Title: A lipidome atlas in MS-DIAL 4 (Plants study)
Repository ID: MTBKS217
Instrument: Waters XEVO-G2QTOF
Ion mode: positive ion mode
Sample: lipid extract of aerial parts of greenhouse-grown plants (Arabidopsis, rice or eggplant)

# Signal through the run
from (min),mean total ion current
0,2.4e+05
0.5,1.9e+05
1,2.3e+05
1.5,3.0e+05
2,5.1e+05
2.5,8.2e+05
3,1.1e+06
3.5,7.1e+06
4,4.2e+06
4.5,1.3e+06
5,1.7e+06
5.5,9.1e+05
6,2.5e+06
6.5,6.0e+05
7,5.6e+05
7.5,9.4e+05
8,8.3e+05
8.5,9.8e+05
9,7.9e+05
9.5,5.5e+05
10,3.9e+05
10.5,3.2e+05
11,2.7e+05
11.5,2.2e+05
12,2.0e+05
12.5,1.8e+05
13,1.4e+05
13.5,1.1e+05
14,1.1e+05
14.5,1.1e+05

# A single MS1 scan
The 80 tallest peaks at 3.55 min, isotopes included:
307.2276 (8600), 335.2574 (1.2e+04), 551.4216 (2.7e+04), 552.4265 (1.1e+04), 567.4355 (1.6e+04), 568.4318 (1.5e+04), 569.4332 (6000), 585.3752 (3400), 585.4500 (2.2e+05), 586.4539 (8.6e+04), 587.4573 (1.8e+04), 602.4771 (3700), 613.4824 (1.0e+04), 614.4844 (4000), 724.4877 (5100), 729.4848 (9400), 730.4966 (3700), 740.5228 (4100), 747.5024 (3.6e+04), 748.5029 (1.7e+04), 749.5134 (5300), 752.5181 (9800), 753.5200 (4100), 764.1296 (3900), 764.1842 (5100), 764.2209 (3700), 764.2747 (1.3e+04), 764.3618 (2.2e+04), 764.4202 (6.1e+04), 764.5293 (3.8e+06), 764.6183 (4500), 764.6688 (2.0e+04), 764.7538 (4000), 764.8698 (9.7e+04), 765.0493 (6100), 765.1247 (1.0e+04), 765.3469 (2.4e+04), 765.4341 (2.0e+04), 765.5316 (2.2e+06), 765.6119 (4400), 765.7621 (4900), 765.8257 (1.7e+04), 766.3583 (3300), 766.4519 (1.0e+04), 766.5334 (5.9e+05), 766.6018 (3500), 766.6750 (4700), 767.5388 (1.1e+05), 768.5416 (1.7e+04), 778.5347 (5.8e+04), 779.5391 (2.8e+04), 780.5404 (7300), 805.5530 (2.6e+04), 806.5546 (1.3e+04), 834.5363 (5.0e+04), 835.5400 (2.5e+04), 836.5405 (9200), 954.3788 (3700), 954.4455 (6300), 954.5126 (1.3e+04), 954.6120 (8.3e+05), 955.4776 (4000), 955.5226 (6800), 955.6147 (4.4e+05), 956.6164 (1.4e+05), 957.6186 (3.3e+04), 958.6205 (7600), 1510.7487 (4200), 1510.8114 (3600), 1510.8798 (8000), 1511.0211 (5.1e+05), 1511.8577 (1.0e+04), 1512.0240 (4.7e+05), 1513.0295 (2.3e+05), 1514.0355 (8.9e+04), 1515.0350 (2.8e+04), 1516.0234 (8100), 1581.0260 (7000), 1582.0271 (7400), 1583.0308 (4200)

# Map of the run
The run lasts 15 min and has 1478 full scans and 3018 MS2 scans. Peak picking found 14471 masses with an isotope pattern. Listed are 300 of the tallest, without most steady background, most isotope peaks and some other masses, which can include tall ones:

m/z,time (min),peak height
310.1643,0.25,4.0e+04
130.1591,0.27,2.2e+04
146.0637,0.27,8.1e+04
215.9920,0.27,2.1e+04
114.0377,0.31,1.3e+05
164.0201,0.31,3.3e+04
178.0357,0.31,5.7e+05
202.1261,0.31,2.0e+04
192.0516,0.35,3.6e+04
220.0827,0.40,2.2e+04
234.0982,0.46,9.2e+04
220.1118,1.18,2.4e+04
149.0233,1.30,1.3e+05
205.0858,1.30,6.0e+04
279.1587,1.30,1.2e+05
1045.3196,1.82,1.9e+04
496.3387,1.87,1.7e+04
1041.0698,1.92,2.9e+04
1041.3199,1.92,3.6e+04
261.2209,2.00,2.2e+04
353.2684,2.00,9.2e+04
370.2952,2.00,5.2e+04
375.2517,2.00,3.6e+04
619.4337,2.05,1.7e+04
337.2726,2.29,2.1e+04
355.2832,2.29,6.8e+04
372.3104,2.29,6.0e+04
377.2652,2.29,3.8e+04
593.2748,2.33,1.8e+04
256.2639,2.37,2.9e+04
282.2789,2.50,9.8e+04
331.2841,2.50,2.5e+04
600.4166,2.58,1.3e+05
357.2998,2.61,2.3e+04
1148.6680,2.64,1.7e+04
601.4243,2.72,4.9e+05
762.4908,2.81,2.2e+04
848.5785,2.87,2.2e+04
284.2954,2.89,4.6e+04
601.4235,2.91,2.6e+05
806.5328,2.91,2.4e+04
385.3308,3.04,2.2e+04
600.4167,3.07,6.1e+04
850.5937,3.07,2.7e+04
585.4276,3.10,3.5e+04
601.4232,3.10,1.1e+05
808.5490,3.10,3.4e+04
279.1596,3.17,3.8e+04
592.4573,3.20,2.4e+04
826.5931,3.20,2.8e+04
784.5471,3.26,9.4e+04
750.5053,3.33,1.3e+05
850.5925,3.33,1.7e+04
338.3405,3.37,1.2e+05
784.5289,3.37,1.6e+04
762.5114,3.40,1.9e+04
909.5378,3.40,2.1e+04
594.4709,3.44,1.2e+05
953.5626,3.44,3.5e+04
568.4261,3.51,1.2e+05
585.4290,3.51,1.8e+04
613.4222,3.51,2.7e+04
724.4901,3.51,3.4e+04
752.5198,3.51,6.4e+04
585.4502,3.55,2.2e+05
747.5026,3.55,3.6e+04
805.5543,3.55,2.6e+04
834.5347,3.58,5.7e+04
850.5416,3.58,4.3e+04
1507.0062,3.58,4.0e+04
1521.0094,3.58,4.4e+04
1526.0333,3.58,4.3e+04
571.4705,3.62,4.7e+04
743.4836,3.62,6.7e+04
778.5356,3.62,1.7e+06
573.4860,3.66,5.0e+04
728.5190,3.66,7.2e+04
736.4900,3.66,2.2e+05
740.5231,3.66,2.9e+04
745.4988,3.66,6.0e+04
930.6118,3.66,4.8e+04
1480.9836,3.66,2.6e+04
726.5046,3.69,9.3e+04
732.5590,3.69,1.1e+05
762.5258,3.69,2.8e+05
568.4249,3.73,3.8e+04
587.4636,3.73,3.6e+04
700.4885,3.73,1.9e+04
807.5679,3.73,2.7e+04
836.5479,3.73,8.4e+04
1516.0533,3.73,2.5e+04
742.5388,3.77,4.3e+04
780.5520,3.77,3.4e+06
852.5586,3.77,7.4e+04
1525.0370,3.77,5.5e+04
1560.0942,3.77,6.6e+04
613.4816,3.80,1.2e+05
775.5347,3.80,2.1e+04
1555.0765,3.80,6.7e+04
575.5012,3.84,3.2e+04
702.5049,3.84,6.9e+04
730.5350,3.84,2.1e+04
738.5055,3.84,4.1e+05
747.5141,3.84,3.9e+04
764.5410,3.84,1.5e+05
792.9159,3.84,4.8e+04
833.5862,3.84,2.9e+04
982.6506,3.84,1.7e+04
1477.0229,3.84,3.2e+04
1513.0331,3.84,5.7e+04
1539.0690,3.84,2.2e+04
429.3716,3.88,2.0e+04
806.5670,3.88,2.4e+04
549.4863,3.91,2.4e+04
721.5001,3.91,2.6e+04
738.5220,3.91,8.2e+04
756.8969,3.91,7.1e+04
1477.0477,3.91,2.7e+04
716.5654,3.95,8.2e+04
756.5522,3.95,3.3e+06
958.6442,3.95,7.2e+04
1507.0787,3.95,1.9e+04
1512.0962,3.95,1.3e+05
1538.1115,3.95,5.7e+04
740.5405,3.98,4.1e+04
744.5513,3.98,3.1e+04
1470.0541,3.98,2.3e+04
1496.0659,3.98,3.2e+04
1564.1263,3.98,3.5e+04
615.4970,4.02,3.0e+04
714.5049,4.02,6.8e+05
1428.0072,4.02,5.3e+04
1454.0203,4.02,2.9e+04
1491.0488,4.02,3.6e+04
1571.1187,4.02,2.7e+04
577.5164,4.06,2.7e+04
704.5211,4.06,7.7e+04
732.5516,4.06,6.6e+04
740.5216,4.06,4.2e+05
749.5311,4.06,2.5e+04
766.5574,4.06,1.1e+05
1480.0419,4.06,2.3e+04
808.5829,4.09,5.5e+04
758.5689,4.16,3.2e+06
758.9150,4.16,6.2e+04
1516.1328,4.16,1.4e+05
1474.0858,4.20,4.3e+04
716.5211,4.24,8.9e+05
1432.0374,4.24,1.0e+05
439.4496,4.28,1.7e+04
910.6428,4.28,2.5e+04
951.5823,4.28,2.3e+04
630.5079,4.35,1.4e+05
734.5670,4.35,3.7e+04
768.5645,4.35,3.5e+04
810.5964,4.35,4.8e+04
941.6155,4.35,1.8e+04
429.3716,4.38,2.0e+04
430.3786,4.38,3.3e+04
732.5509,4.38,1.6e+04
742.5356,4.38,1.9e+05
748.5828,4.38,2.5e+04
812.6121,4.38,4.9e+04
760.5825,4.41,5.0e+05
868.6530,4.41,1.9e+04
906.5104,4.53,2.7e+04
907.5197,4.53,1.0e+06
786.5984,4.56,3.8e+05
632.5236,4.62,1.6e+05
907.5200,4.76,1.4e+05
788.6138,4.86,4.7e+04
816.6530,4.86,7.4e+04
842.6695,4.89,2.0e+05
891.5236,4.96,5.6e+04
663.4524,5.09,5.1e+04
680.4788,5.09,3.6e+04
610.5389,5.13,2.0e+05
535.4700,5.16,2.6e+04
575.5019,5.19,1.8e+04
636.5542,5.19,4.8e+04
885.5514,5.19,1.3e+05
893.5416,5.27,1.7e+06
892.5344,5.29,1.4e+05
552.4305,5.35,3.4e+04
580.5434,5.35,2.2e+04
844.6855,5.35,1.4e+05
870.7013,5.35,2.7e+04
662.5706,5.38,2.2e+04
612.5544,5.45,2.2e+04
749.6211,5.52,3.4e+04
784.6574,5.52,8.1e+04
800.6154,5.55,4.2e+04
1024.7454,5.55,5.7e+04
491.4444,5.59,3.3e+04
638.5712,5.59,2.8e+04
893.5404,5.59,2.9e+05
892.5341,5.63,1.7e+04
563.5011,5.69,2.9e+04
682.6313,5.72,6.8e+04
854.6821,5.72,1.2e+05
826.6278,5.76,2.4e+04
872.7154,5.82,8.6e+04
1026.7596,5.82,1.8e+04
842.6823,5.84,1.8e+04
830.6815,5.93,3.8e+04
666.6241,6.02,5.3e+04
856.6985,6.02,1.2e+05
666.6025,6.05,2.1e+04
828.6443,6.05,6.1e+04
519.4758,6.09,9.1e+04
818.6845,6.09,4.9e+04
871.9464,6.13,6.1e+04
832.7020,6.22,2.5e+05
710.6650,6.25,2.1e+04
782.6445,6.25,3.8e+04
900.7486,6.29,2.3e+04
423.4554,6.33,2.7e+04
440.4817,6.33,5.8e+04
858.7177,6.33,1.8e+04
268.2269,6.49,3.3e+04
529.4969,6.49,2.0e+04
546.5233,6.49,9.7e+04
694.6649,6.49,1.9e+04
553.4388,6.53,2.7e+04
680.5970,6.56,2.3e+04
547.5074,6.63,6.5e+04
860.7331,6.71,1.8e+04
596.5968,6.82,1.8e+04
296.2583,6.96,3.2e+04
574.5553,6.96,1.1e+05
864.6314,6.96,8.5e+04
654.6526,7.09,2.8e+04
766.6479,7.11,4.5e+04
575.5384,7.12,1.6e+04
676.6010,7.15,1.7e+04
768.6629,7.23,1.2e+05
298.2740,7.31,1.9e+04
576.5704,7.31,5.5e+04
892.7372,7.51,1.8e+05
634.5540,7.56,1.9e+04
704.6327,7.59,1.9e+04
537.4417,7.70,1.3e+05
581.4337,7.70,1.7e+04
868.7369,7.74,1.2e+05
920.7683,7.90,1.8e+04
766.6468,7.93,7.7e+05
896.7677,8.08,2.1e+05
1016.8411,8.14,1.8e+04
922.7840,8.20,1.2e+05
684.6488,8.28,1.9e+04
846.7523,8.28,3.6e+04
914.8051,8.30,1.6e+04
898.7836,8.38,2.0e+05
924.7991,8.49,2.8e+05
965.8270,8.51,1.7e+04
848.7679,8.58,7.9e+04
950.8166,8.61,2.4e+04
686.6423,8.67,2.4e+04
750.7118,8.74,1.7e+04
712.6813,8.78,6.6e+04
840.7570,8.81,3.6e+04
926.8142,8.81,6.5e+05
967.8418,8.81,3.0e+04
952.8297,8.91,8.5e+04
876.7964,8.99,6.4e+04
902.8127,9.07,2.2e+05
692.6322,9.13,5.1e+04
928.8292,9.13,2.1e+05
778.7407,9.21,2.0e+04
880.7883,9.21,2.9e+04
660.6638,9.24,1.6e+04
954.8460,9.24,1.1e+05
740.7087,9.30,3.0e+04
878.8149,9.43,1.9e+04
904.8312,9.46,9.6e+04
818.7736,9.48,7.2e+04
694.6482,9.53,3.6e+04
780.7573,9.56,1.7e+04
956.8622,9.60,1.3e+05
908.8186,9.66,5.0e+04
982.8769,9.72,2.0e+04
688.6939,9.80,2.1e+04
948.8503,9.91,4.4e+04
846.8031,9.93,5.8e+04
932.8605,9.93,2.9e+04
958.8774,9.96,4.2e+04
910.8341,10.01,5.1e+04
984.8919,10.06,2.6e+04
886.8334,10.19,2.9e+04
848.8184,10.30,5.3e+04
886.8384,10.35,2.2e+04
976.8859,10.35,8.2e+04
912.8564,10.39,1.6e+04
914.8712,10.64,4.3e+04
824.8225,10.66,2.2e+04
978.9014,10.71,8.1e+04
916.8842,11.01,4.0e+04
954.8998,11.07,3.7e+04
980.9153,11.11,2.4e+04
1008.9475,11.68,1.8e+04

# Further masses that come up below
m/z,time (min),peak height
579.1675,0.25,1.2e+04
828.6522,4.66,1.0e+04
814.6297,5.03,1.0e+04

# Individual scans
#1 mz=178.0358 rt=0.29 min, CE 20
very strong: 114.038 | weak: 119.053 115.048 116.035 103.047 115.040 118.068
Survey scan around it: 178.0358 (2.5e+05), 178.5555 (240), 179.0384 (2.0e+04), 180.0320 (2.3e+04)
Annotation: [M+H]+, C6H11NOS2, C[S+]([O-])CCCCN=C=S, sulforaphane [level 2].
Annotated peaks:
  114.038 C5H8NS+ (loss of CH4OS)
  118.068 C5H12NS+ (loss of COS)
  119.053 C5H11OS+ (loss of CHNS)

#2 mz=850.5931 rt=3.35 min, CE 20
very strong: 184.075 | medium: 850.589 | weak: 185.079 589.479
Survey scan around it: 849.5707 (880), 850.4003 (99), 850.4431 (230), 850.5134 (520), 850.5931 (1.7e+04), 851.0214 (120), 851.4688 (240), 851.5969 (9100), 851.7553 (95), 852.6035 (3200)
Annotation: Likely the lipid PC 40:6;O (C48H84NO9P, [M+H]+).
Annotated peaks:
  184.075 C5H15NO4P+
  850.589 precursor

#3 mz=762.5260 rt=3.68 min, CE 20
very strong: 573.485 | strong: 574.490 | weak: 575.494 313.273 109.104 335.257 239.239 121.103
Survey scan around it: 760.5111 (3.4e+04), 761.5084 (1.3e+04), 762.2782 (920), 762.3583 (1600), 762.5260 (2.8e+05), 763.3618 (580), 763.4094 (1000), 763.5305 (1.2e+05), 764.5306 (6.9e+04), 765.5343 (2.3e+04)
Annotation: phosphatidylglycerol (or its isomer BMP); PG 34:3; C40H73O10P; [M+NH4]+.

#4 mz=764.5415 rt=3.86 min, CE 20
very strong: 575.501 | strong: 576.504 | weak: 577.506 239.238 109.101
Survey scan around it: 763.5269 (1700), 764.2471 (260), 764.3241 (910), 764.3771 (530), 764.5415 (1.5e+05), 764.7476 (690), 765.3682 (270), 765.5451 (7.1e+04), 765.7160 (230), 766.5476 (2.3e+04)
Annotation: PG 34:2, C40H75O10P, [M+NH4]+; phosphatidylglycerol (or its isomer BMP) by its class-specific fragments.

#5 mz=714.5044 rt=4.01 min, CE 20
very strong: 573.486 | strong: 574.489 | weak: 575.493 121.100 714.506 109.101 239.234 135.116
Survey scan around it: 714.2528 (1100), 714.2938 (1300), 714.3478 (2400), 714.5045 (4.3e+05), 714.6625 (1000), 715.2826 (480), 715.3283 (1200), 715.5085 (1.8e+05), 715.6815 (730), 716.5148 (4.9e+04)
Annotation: Lipid: PE 34:3 (C39H72NO8P, [M+H]+).
Annotated peaks:
  573.486 C37H65O4+
  714.506 precursor

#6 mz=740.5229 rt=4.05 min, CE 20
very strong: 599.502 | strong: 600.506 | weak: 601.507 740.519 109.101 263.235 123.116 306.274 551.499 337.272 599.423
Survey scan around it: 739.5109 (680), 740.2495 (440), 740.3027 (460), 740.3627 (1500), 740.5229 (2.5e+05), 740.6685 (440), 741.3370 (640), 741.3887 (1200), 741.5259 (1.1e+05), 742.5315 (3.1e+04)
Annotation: Lipid: PE 36:4 (C41H74NO8P, [M+H]+).
Annotated peaks:
  109.101 C8H13+
  599.502 C39H67O4+
  740.519 precursor

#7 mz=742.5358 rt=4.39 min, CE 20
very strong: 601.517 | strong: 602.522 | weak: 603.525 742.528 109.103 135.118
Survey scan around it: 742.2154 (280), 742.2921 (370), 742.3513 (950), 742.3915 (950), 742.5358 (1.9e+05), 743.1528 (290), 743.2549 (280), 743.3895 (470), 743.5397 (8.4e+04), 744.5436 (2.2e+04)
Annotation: Fragments are those of a phosphatidylethanolamine. Mass fits PE 36:3, C41H76NO8P, as [M+H]+.
Annotated peaks:
  601.517 C39H69O4+

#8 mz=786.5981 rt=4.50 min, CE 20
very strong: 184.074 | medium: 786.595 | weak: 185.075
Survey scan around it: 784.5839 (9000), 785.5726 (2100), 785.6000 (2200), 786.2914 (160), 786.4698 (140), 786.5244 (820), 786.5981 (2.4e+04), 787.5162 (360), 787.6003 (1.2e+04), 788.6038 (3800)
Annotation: Level 3: PC 36:2 | C44H84NO8P | [M+H]+.
Annotated peaks:
  184.074 C5H15NO4P+
  786.595 precursor

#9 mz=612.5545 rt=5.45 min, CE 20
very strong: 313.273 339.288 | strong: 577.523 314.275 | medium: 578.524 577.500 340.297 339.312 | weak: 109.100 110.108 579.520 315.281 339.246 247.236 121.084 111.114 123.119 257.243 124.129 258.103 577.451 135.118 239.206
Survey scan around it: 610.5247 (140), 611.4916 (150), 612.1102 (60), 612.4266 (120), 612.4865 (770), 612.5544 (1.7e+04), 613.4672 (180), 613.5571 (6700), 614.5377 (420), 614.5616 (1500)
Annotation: diacylglycerol; DG 16:0_18:1; C37H70O5; [M+NH4]+. Chain lengths come from the fragments; sn-positions and double-bond positions are open.
Annotated peaks:
  313.273 C19H37O3+
  577.523 C37H69O4+ (loss of H2O + NH3)

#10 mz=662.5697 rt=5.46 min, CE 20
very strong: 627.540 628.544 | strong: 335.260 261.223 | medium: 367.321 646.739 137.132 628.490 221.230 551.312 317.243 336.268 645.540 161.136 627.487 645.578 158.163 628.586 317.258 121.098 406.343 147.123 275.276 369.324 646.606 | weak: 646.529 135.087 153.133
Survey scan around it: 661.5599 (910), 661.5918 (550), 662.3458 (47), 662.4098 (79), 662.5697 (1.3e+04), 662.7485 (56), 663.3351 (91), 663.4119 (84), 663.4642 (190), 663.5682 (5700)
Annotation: DG 18:3_20:1, C41H72O5, [M+NH4]+; diacylglycerol by its class-specific fragments.
Annotated peaks:
  137.132 C10H17+
  261.223 C18H29O+
  275.276 C20H35+
  335.260 C21H35O3+
  336.268 C24H34N+
  367.321 C23H43O3+
  406.343 C26H46O3+•
  627.540 C41H71O4+ (loss of H2O + NH3)
  628.544 C41H72O4+•

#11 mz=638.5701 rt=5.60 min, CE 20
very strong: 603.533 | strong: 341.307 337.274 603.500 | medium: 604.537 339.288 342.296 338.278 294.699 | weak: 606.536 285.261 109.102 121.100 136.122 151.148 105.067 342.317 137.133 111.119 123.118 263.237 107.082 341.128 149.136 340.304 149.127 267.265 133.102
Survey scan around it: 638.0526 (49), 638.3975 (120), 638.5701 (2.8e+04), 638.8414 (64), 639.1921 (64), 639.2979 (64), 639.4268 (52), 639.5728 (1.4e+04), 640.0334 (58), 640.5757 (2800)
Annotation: DG 36:2, C39H72O5, [M+NH4]+; diacylglycerol by its class-specific fragments.
Annotated peaks:
  109.102 C8H13+
  137.133 C10H17+
  151.148 C11H19+
  263.237 C18H31O+
  337.274 C21H37O3+
  341.307 C21H41O3+
  342.317 C24H40N+
  603.533 C39H71O4+ (loss of H2O + NH3)

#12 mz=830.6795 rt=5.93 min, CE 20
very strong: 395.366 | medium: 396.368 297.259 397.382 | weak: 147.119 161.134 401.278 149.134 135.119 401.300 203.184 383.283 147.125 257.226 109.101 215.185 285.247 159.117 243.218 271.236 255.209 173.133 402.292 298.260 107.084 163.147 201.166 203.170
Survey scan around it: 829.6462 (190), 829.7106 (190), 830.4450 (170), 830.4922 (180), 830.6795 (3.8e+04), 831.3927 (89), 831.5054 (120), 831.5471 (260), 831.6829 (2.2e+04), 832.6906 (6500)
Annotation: C51H88O7, [M+NH4]+: CCCCCCCCCCCCCCCC(=O)OCC1OC(OC2CCC3(C)C(=CCC4C3CCC3(C)C(C(C)C=CC(CC)C(C)C)CCC43)C2)C(O)C(O)C1O or an isomer (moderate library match). Chain, branch and double-bond positions are not determined.
Annotated peaks:
  109.101 C8H13+
  159.117 C12H15+
  161.134 C12H17+
  173.133 C13H17+
  257.226 C19H29+
  297.259 C22H33+
  395.366 C29H47+

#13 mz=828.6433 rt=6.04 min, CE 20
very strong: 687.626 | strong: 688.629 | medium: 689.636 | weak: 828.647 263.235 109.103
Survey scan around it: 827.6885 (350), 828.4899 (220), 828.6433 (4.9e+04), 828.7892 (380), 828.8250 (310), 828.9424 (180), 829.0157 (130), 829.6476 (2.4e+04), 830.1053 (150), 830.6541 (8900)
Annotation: phosphatidylethanolamine; PE 42:2; C47H90NO8P; [M+H]+. Only the total of carbons and double bonds is known.

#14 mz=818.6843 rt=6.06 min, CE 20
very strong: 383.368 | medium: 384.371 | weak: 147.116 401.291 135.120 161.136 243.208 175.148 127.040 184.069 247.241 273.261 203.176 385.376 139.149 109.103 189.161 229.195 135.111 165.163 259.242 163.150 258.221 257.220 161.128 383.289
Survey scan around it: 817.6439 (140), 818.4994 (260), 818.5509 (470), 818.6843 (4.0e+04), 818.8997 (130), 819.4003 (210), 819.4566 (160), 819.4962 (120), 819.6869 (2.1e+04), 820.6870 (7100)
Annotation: Neutral formula C50H88O7 ([M+NH4]+); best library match Glucopyranoside, (3beta,24R)-ergost-5-en-3-yl, 6-hexadecanoate, SMILES OC1C(COC(=O)CCCCCCCCCCCCCCC)OC(OC2CCC3(C)C(=CCC4C3CCC3(C)C(C(C)CCC(C)C(C)C)CCC43)C2)C(O)C1O. The spectrum does not place double bonds or branches.
Annotated peaks:
  127.040 C6H7O3+
  147.116 C11H15+
  165.163 C12H21+
  175.148 C13H19+
  229.195 C17H25+
  383.368 C28H47+
  401.291 C22H41O6+

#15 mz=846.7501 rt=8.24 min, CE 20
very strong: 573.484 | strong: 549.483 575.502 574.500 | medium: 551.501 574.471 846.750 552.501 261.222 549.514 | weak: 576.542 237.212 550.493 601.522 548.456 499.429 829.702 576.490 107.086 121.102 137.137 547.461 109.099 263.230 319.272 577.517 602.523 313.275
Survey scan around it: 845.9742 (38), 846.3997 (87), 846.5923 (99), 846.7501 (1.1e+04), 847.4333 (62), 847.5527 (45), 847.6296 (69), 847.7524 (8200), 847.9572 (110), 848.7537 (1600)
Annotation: [M+NH4]+ of TG 50:3, C53H96O6 (rule-based lipid annotation).
Annotated peaks:
  261.222 C18H29O+
  552.501 C34H66NO4+
  574.500 C37H66O4+•
  575.502 C37H67O4+
  601.522 C39H69O4+
  846.750 precursor

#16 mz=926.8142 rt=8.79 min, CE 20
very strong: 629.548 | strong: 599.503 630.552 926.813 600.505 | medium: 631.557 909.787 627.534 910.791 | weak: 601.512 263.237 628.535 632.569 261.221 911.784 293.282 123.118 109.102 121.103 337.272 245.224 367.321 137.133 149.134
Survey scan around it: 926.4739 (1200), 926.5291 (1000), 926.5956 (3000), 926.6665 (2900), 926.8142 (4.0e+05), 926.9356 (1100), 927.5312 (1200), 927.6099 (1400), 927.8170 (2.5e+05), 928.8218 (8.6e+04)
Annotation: Level 3: TG 56:5 | C59H104O6 | [M+NH4]+.
Annotated peaks:
  261.221 C18H29O+
  263.237 C18H31O+
  599.503 C39H67O4+
  627.534 C41H71O4+
  629.548 C41H73O4+
  910.791 C58H104NO6+ (loss of CH4)
  926.813 precursor

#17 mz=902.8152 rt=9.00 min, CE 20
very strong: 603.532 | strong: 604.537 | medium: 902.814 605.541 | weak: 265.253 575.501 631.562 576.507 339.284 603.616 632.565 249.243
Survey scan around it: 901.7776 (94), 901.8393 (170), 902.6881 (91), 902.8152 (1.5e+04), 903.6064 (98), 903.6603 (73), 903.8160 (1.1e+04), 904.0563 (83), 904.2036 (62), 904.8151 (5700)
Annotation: triacylglycerol; TG 54:3; C57H104O6; [M+NH4]+.
Annotated peaks:
  265.253 C18H33O+
  575.501 C37H67O4+
  902.814 precursor

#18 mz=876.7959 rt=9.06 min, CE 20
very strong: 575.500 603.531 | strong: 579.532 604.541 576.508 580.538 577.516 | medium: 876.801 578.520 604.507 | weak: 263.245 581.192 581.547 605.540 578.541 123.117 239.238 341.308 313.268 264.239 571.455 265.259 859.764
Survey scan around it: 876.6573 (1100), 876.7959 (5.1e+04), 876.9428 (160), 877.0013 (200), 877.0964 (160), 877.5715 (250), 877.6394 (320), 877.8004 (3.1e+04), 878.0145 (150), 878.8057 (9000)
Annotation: Lipid: TG 52:2 (C55H102O6, [M+NH4]+).
Annotated peaks:
  604.507 C38H68O5+•
  604.541 C39H72O4+•
  876.801 precursor

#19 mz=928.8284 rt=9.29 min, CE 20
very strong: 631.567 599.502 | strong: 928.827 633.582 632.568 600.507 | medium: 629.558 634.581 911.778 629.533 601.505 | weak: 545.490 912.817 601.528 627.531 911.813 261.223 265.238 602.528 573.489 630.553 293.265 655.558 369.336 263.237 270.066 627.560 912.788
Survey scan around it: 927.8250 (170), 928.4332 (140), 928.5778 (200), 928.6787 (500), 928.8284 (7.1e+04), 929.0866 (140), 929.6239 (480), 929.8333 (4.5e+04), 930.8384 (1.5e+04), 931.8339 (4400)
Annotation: [M+NH4]+ of TG 56:4, C59H106O6 (rule-based lipid annotation). Only the total of carbons and double bonds is known.
Annotated peaks:
  261.223 C18H29O+
  263.237 C18H31O+
  369.336 C23H45O3+
  573.489 C37H65O4+
  599.502 C39H67O4+
  627.560 C38H75O6+
  631.567 C41H75O4+
  633.582 C41H77O4+
  634.581 C40H76NO4+
  911.813 C59H107O6+ (loss of NH3)
  928.827 precursor

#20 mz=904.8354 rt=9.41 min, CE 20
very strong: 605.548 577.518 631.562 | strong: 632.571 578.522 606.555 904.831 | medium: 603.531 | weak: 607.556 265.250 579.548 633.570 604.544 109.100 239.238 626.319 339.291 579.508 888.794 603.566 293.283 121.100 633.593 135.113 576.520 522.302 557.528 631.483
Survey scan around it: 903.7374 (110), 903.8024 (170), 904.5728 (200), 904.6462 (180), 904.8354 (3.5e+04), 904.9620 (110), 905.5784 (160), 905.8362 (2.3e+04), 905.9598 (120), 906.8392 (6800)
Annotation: triacylglycerol; TG 54:2; C57H106O6; [M+NH4]+.
Annotated peaks:
  239.238 C16H31O+
  339.291 C21H39O3+
  577.518 C37H69O4+
  904.831 precursor

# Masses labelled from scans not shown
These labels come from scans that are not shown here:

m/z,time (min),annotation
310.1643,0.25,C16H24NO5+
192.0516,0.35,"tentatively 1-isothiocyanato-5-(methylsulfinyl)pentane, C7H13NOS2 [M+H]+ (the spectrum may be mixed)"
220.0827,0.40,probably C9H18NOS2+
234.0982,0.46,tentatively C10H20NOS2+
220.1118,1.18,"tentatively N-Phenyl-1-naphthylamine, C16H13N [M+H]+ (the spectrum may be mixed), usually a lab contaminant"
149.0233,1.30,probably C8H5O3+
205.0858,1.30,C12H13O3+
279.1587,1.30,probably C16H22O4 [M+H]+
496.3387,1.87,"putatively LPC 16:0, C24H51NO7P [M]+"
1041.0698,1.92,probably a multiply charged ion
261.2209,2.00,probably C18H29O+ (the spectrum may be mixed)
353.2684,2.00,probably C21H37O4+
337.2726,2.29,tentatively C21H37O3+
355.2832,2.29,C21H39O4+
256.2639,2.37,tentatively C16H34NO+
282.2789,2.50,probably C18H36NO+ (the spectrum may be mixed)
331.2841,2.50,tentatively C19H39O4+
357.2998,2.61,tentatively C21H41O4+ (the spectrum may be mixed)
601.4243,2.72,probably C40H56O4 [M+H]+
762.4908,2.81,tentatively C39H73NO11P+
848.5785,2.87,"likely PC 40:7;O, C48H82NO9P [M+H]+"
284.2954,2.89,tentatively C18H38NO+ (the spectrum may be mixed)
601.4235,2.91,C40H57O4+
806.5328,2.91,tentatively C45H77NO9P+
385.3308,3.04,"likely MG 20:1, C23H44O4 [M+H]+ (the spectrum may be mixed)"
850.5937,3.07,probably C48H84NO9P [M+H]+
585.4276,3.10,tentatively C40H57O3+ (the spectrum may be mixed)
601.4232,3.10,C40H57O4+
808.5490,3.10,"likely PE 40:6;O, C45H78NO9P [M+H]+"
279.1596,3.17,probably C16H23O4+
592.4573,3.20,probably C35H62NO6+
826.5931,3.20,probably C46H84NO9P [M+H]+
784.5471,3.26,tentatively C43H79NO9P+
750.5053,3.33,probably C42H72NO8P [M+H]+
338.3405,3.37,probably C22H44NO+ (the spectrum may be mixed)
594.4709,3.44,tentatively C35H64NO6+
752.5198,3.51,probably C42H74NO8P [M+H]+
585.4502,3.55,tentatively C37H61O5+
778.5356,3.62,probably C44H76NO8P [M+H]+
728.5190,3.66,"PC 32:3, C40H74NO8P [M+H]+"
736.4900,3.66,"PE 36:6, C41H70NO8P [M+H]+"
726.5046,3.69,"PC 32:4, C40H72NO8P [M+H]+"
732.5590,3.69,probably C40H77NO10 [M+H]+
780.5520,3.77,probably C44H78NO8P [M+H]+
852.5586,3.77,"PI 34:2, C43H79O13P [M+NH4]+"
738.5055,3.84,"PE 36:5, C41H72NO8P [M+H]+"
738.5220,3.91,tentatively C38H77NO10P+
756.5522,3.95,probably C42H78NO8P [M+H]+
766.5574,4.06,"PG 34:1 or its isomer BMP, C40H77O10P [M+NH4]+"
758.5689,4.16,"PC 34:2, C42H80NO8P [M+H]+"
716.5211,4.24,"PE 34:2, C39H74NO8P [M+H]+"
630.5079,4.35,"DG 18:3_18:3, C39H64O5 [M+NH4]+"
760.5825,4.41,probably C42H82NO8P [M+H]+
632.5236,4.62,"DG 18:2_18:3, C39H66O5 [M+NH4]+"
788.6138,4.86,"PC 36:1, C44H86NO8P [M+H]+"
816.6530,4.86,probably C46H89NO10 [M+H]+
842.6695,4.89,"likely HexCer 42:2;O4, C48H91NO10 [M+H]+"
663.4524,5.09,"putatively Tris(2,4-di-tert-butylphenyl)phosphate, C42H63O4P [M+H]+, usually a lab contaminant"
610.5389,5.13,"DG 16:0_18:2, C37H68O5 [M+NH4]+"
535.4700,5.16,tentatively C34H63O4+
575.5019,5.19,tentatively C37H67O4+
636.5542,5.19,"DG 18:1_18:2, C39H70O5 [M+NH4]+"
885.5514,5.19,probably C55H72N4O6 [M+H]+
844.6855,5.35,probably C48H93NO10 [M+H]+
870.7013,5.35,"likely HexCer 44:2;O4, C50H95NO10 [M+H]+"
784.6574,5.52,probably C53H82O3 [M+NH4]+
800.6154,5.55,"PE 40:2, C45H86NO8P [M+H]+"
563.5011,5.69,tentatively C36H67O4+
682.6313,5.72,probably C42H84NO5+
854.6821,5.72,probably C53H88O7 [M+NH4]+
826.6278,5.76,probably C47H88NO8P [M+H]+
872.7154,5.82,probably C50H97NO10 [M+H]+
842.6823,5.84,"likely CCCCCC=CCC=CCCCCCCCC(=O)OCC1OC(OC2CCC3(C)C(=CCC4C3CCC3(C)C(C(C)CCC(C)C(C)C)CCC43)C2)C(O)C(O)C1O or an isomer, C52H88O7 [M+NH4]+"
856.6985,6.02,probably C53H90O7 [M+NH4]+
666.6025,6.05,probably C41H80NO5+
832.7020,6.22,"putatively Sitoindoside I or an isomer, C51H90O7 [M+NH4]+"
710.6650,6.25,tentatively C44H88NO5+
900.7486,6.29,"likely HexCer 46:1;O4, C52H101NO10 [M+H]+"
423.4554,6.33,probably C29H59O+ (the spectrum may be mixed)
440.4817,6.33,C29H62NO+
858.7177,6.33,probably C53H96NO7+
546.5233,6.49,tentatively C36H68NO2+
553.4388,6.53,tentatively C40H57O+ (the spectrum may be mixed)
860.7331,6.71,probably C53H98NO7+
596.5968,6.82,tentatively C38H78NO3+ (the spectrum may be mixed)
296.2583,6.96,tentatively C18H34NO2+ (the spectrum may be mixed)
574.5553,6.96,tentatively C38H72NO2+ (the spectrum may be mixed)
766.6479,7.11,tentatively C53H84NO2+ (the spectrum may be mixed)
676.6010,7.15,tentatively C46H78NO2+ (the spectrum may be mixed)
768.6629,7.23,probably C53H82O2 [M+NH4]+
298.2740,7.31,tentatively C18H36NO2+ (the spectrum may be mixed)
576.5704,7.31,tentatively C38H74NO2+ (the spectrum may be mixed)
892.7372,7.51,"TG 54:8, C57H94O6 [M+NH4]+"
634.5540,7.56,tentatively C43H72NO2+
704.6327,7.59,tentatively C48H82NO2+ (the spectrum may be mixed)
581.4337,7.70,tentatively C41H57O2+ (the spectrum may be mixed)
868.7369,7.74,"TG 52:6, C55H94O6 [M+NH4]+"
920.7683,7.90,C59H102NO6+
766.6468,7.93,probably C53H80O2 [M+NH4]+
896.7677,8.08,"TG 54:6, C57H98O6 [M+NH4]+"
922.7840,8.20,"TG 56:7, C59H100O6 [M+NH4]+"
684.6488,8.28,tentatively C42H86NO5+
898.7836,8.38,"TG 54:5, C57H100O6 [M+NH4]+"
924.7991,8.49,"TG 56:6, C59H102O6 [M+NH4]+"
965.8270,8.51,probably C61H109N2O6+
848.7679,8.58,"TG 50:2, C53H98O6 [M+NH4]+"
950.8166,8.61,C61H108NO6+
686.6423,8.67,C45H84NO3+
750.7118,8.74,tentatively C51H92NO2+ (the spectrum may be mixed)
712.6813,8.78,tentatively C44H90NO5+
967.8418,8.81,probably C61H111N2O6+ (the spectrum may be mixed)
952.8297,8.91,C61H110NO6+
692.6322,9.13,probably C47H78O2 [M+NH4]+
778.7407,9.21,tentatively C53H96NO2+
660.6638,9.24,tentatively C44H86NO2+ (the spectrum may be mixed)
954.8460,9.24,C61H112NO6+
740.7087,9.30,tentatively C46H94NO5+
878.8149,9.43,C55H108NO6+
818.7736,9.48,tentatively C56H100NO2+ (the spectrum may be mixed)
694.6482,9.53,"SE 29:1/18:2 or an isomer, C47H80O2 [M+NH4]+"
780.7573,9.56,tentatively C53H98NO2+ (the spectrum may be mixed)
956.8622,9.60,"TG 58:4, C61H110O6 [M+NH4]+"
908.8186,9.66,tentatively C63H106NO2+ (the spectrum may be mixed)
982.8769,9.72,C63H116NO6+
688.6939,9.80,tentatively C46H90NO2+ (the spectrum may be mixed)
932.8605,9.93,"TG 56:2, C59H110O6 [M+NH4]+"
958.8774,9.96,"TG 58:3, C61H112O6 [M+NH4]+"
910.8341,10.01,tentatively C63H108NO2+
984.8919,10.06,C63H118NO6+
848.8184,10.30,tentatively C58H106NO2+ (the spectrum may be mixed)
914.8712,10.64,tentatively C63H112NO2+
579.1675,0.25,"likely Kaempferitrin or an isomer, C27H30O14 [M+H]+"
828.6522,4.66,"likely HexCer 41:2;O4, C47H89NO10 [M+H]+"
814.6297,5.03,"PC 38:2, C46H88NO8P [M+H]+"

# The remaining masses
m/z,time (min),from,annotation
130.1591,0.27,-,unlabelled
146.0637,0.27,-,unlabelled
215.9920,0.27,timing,probably [M+K]+ of the molecule that gives 178.0357 (putatively sulforaphane)
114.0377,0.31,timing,probably an in-source fragment of the molecule that gives 178.0357 (putatively sulforaphane)
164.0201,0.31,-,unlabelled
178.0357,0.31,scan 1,"putatively sulforaphane, C6H11NOS2 [M+H]+"
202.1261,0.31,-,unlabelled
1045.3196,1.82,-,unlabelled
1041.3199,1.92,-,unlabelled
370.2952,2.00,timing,probably [M+NH4]+ of the molecule that gives 353.2684 (C21H36O4)
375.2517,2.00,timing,probably [M+Na]+ of the molecule that gives 353.2684 (C21H36O4)
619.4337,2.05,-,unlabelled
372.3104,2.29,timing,probably [M+NH4]+ of the molecule that gives 355.2832 (C21H38O4)
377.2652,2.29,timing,probably [M+Na]+ of the molecule that gives 355.2832 (C21H38O4)
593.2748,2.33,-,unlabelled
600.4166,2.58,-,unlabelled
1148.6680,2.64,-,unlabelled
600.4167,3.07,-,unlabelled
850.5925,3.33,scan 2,"likely PC 40:6;O, C48H84NO9P [M+H]+"
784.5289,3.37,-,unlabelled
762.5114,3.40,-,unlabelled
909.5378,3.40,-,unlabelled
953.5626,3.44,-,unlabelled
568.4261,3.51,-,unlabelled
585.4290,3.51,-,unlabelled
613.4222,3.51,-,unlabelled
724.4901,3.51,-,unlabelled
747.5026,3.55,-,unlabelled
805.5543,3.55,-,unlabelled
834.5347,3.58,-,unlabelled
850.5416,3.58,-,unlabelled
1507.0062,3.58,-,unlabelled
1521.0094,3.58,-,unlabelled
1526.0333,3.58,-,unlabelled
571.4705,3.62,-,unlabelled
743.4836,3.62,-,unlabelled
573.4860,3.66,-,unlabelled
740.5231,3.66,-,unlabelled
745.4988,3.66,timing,probably [M+H]+ of the molecule that gives 762.5258 (PG 34:3 or its isomer BMP)
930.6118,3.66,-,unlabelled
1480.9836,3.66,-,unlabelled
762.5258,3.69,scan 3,"PG 34:3 or its isomer BMP, C40H73O10P [M+NH4]+"
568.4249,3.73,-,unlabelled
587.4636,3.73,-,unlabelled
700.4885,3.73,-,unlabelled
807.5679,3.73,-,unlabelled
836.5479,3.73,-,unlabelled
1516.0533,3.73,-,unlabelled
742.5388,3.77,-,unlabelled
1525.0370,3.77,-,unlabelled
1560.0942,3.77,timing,probably [2M+H]+ of the molecule that gives 780.5520 (C44H78NO8P)
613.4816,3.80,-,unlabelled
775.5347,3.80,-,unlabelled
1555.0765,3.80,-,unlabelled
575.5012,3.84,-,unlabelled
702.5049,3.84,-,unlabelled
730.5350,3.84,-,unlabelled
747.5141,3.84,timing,probably [M+H]+ of the molecule that gives 764.5410 (PG 34:2 or its isomer BMP)
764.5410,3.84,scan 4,"PG 34:2 or its isomer BMP, C40H75O10P [M+NH4]+"
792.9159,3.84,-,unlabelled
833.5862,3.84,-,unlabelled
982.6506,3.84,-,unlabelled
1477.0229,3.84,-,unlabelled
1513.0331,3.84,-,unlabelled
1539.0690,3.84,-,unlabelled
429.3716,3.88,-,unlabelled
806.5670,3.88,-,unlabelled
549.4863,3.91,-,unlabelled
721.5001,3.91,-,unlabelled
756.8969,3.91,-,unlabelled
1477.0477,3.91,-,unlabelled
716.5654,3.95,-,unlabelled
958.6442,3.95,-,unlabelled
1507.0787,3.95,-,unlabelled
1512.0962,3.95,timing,probably [2M+H]+ of the molecule that gives 756.5522 (C42H78NO8P)
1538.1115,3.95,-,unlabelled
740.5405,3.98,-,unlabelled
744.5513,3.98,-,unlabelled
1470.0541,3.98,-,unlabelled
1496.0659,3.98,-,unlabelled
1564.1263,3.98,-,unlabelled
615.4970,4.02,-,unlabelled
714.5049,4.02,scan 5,"PE 34:3, C39H72NO8P [M+H]+"
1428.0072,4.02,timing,probably [2M+H]+ of the molecule that gives 714.5049 (PE 34:3)
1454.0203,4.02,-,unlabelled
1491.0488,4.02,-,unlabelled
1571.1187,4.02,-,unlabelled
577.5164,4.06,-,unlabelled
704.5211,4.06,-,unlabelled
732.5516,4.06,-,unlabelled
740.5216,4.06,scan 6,"PE 36:4, C41H74NO8P [M+H]+"
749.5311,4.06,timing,probably [M+H]+ of the molecule that gives 766.5574 (PG 34:1 or its isomer BMP)
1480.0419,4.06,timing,probably [2M+H]+ of the molecule that gives 740.5216 (PE 36:4)
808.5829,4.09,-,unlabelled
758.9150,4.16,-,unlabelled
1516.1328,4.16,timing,probably [2M+H]+ of the molecule that gives 758.5689 (PC 34:2)
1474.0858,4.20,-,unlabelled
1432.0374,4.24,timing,probably [2M+H]+ of the molecule that gives 716.5211 (PE 34:2)
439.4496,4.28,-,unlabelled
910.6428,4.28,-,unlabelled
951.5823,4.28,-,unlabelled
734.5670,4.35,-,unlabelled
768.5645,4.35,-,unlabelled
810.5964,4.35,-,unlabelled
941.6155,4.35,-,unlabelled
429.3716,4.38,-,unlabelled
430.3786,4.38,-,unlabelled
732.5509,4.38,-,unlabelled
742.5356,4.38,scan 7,"PE 36:3, C41H76NO8P [M+H]+"
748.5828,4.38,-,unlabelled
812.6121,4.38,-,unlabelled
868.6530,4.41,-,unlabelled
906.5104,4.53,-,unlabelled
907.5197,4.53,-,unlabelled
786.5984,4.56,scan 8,"PC 36:2, C44H84NO8P [M+H]+"
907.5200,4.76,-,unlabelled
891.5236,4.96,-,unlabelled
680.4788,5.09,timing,"probably [M+NH4]+ of the molecule that gives 663.4524 (putatively Tris(2,4-di-tert-butylphenyl)phosphate), usually a lab contaminant"
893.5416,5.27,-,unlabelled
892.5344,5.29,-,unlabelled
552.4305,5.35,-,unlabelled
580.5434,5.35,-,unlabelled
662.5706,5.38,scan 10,"DG 18:3_20:1, C41H72O5 [M+NH4]+"
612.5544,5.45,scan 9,"DG 16:0_18:1, C37H70O5 [M+NH4]+"
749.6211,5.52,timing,probably [M+H-H2O]+ of the molecule that gives 784.6574 (C53H82O3)
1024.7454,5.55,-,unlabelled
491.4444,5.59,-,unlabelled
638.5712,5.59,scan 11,"DG 36:2, C39H72O5 [M+NH4]+"
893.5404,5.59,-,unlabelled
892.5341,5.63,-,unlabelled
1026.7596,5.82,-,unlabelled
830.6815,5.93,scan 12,"tentatively CCCCCCCCCCCCCCCC(=O)OCC1OC(OC2CCC3(C)C(=CCC4C3CCC3(C)C(C(C)C=CC(CC)C(C)C)CCC43)C2)C(O)C(O)C1O or an isomer, C51H88O7 [M+NH4]+"
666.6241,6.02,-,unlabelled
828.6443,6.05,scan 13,"PE 42:2, C47H90NO8P [M+H]+"
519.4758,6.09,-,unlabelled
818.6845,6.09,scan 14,"putatively Glucopyranoside, (3beta,24R)-ergost-5-en-3-yl, 6-hexadecanoate or an isomer, C50H88O7 [M+NH4]+"
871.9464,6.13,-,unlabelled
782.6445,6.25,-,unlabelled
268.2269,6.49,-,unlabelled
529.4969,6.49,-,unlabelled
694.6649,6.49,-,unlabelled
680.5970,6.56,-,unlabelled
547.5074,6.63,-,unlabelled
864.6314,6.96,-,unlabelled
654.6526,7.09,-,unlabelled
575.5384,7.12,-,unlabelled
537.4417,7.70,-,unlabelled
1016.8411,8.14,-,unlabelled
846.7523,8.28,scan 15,"TG 50:3, C53H96O6 [M+NH4]+"
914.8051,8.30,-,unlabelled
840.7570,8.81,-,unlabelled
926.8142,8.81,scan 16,"TG 56:5, C59H104O6 [M+NH4]+"
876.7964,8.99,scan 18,"TG 52:2, C55H102O6 [M+NH4]+"
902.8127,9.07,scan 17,"TG 54:3, C57H104O6 [M+NH4]+"
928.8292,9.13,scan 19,"TG 56:4, C59H106O6 [M+NH4]+"
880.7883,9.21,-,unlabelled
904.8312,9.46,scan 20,"TG 54:2, C57H106O6 [M+NH4]+"
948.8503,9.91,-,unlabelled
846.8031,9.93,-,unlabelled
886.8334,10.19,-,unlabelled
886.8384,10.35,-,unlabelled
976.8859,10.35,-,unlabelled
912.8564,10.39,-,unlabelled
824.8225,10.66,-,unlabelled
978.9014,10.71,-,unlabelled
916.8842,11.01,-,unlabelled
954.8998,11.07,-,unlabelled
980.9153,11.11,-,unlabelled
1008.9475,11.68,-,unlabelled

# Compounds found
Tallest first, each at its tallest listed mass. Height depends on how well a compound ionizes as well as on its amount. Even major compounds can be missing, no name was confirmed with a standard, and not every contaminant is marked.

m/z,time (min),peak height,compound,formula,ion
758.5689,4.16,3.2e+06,PC 34:2,C42H80NO8P,[M+H]+
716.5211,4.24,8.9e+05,PE 34:2,C39H74NO8P,[M+H]+
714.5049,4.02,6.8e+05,PE 34:3,C39H72NO8P,[M+H]+
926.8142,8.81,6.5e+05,TG 56:5,C59H104O6,[M+NH4]+
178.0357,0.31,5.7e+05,putatively sulforaphane,C6H11NOS2,[M+H]+
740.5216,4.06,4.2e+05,PE 36:4,C41H74NO8P,[M+H]+
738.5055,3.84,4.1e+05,PE 36:5,C41H72NO8P,[M+H]+
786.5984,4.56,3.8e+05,PC 36:2,C44H84NO8P,[M+H]+
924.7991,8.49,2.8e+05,TG 56:6,C59H102O6,[M+NH4]+
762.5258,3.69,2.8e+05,PG 34:3 or its isomer BMP,C40H73O10P,[M+NH4]+
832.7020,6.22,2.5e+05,putatively Sitoindoside I or an isomer,C51H90O7,[M+NH4]+
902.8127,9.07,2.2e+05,TG 54:3,C57H104O6,[M+NH4]+
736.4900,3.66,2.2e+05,PE 36:6,C41H70NO8P,[M+H]+
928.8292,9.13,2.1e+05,TG 56:4,C59H106O6,[M+NH4]+
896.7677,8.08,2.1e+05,TG 54:6,C57H98O6,[M+NH4]+
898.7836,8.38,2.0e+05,TG 54:5,C57H100O6,[M+NH4]+
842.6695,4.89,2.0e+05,likely HexCer 42:2;O4,C48H91NO10,[M+H]+
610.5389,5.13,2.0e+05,DG 16:0_18:2,C37H68O5,[M+NH4]+
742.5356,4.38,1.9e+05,PE 36:3,C41H76NO8P,[M+H]+
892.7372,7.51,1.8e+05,TG 54:8,C57H94O6,[M+NH4]+
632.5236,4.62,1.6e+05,DG 18:2_18:3,C39H66O5,[M+NH4]+
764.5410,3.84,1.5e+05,PG 34:2 or its isomer BMP,C40H75O10P,[M+NH4]+
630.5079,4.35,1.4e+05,DG 18:3_18:3,C39H64O5,[M+NH4]+
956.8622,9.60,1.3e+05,TG 58:4,C61H110O6,[M+NH4]+
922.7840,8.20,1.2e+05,TG 56:7,C59H100O6,[M+NH4]+
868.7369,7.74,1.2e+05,TG 52:6,C55H94O6,[M+NH4]+
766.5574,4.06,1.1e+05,PG 34:1 or its isomer BMP,C40H77O10P,[M+NH4]+
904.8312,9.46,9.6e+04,TG 54:2,C57H106O6,[M+NH4]+
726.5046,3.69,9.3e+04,PC 32:4,C40H72NO8P,[M+H]+
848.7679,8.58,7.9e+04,TG 50:2,C53H98O6,[M+NH4]+
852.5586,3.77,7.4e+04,PI 34:2,C43H79O13P,[M+NH4]+
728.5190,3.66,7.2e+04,PC 32:3,C40H74NO8P,[M+H]+
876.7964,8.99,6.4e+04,TG 52:2,C55H102O6,[M+NH4]+
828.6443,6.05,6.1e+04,PE 42:2,C47H90NO8P,[M+H]+
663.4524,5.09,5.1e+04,"putatively Tris(2,4-di-tert-butylphenyl)phosphate, usually a lab contaminant",C42H63O4P,[M+H]+
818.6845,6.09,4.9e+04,"putatively Glucopyranoside, (3beta,24R)-ergost-5-en-3-yl, 6-hexadecanoate or an isomer",C50H88O7,[M+NH4]+
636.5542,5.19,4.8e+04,DG 18:1_18:2,C39H70O5,[M+NH4]+
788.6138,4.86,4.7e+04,PC 36:1,C44H86NO8P,[M+H]+
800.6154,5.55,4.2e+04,PE 40:2,C45H86NO8P,[M+H]+
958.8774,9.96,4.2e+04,TG 58:3,C61H112O6,[M+NH4]+
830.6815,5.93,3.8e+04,tentatively CCCCCCCCCCCCCCCC(=O)OCC1OC(OC2CCC3(C)C(=CCC4C3CCC3(C)C(C(C)C=CC(CC)C(C)C)CCC43)C2)C(O)C(O)C1O or an isomer,C51H88O7,[M+NH4]+
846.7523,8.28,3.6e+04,TG 50:3,C53H96O6,[M+NH4]+
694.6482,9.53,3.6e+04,SE 29:1/18:2 or an isomer,C47H80O2,[M+NH4]+
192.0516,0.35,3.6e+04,tentatively 1-isothiocyanato-5-(methylsulfinyl)pentane (the spectrum may be mixed),C7H13NOS2,[M+H]+
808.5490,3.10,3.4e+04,likely PE 40:6;O,C45H78NO9P,[M+H]+
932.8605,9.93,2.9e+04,TG 56:2,C59H110O6,[M+NH4]+
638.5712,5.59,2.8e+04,DG 36:2,C39H72O5,[M+NH4]+
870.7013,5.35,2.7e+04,likely HexCer 44:2;O4,C50H95NO10,[M+H]+
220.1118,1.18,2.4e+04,"tentatively N-Phenyl-1-naphthylamine (the spectrum may be mixed), usually a lab contaminant",C16H13N,[M+H]+
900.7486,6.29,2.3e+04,likely HexCer 46:1;O4,C52H101NO10,[M+H]+
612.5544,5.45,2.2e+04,DG 16:0_18:1,C37H70O5,[M+NH4]+
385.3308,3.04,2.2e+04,likely MG 20:1 (the spectrum may be mixed),C23H44O4,[M+H]+
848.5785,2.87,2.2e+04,likely PC 40:7;O,C48H82NO9P,[M+H]+
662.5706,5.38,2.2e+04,DG 18:3_20:1,C41H72O5,[M+NH4]+
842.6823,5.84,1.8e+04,likely CCCCCC=CCC=CCCCCCCCC(=O)OCC1OC(OC2CCC3(C)C(=CCC4C3CCC3(C)C(C(C)CCC(C)C(C)C)CCC43)C2)C(O)C(O)C1O or an isomer,C52H88O7,[M+NH4]+
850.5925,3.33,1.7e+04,likely PC 40:6;O,C48H84NO9P,[M+H]+
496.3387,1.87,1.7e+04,putatively LPC 16:0,C24H51NO7P,[M]+
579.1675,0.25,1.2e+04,likely Kaempferitrin or an isomer,C27H30O14,[M+H]+
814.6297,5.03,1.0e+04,PC 38:2,C46H88NO8P,[M+H]+
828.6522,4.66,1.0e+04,likely HexCer 41:2;O4,C47H89NO10,[M+H]+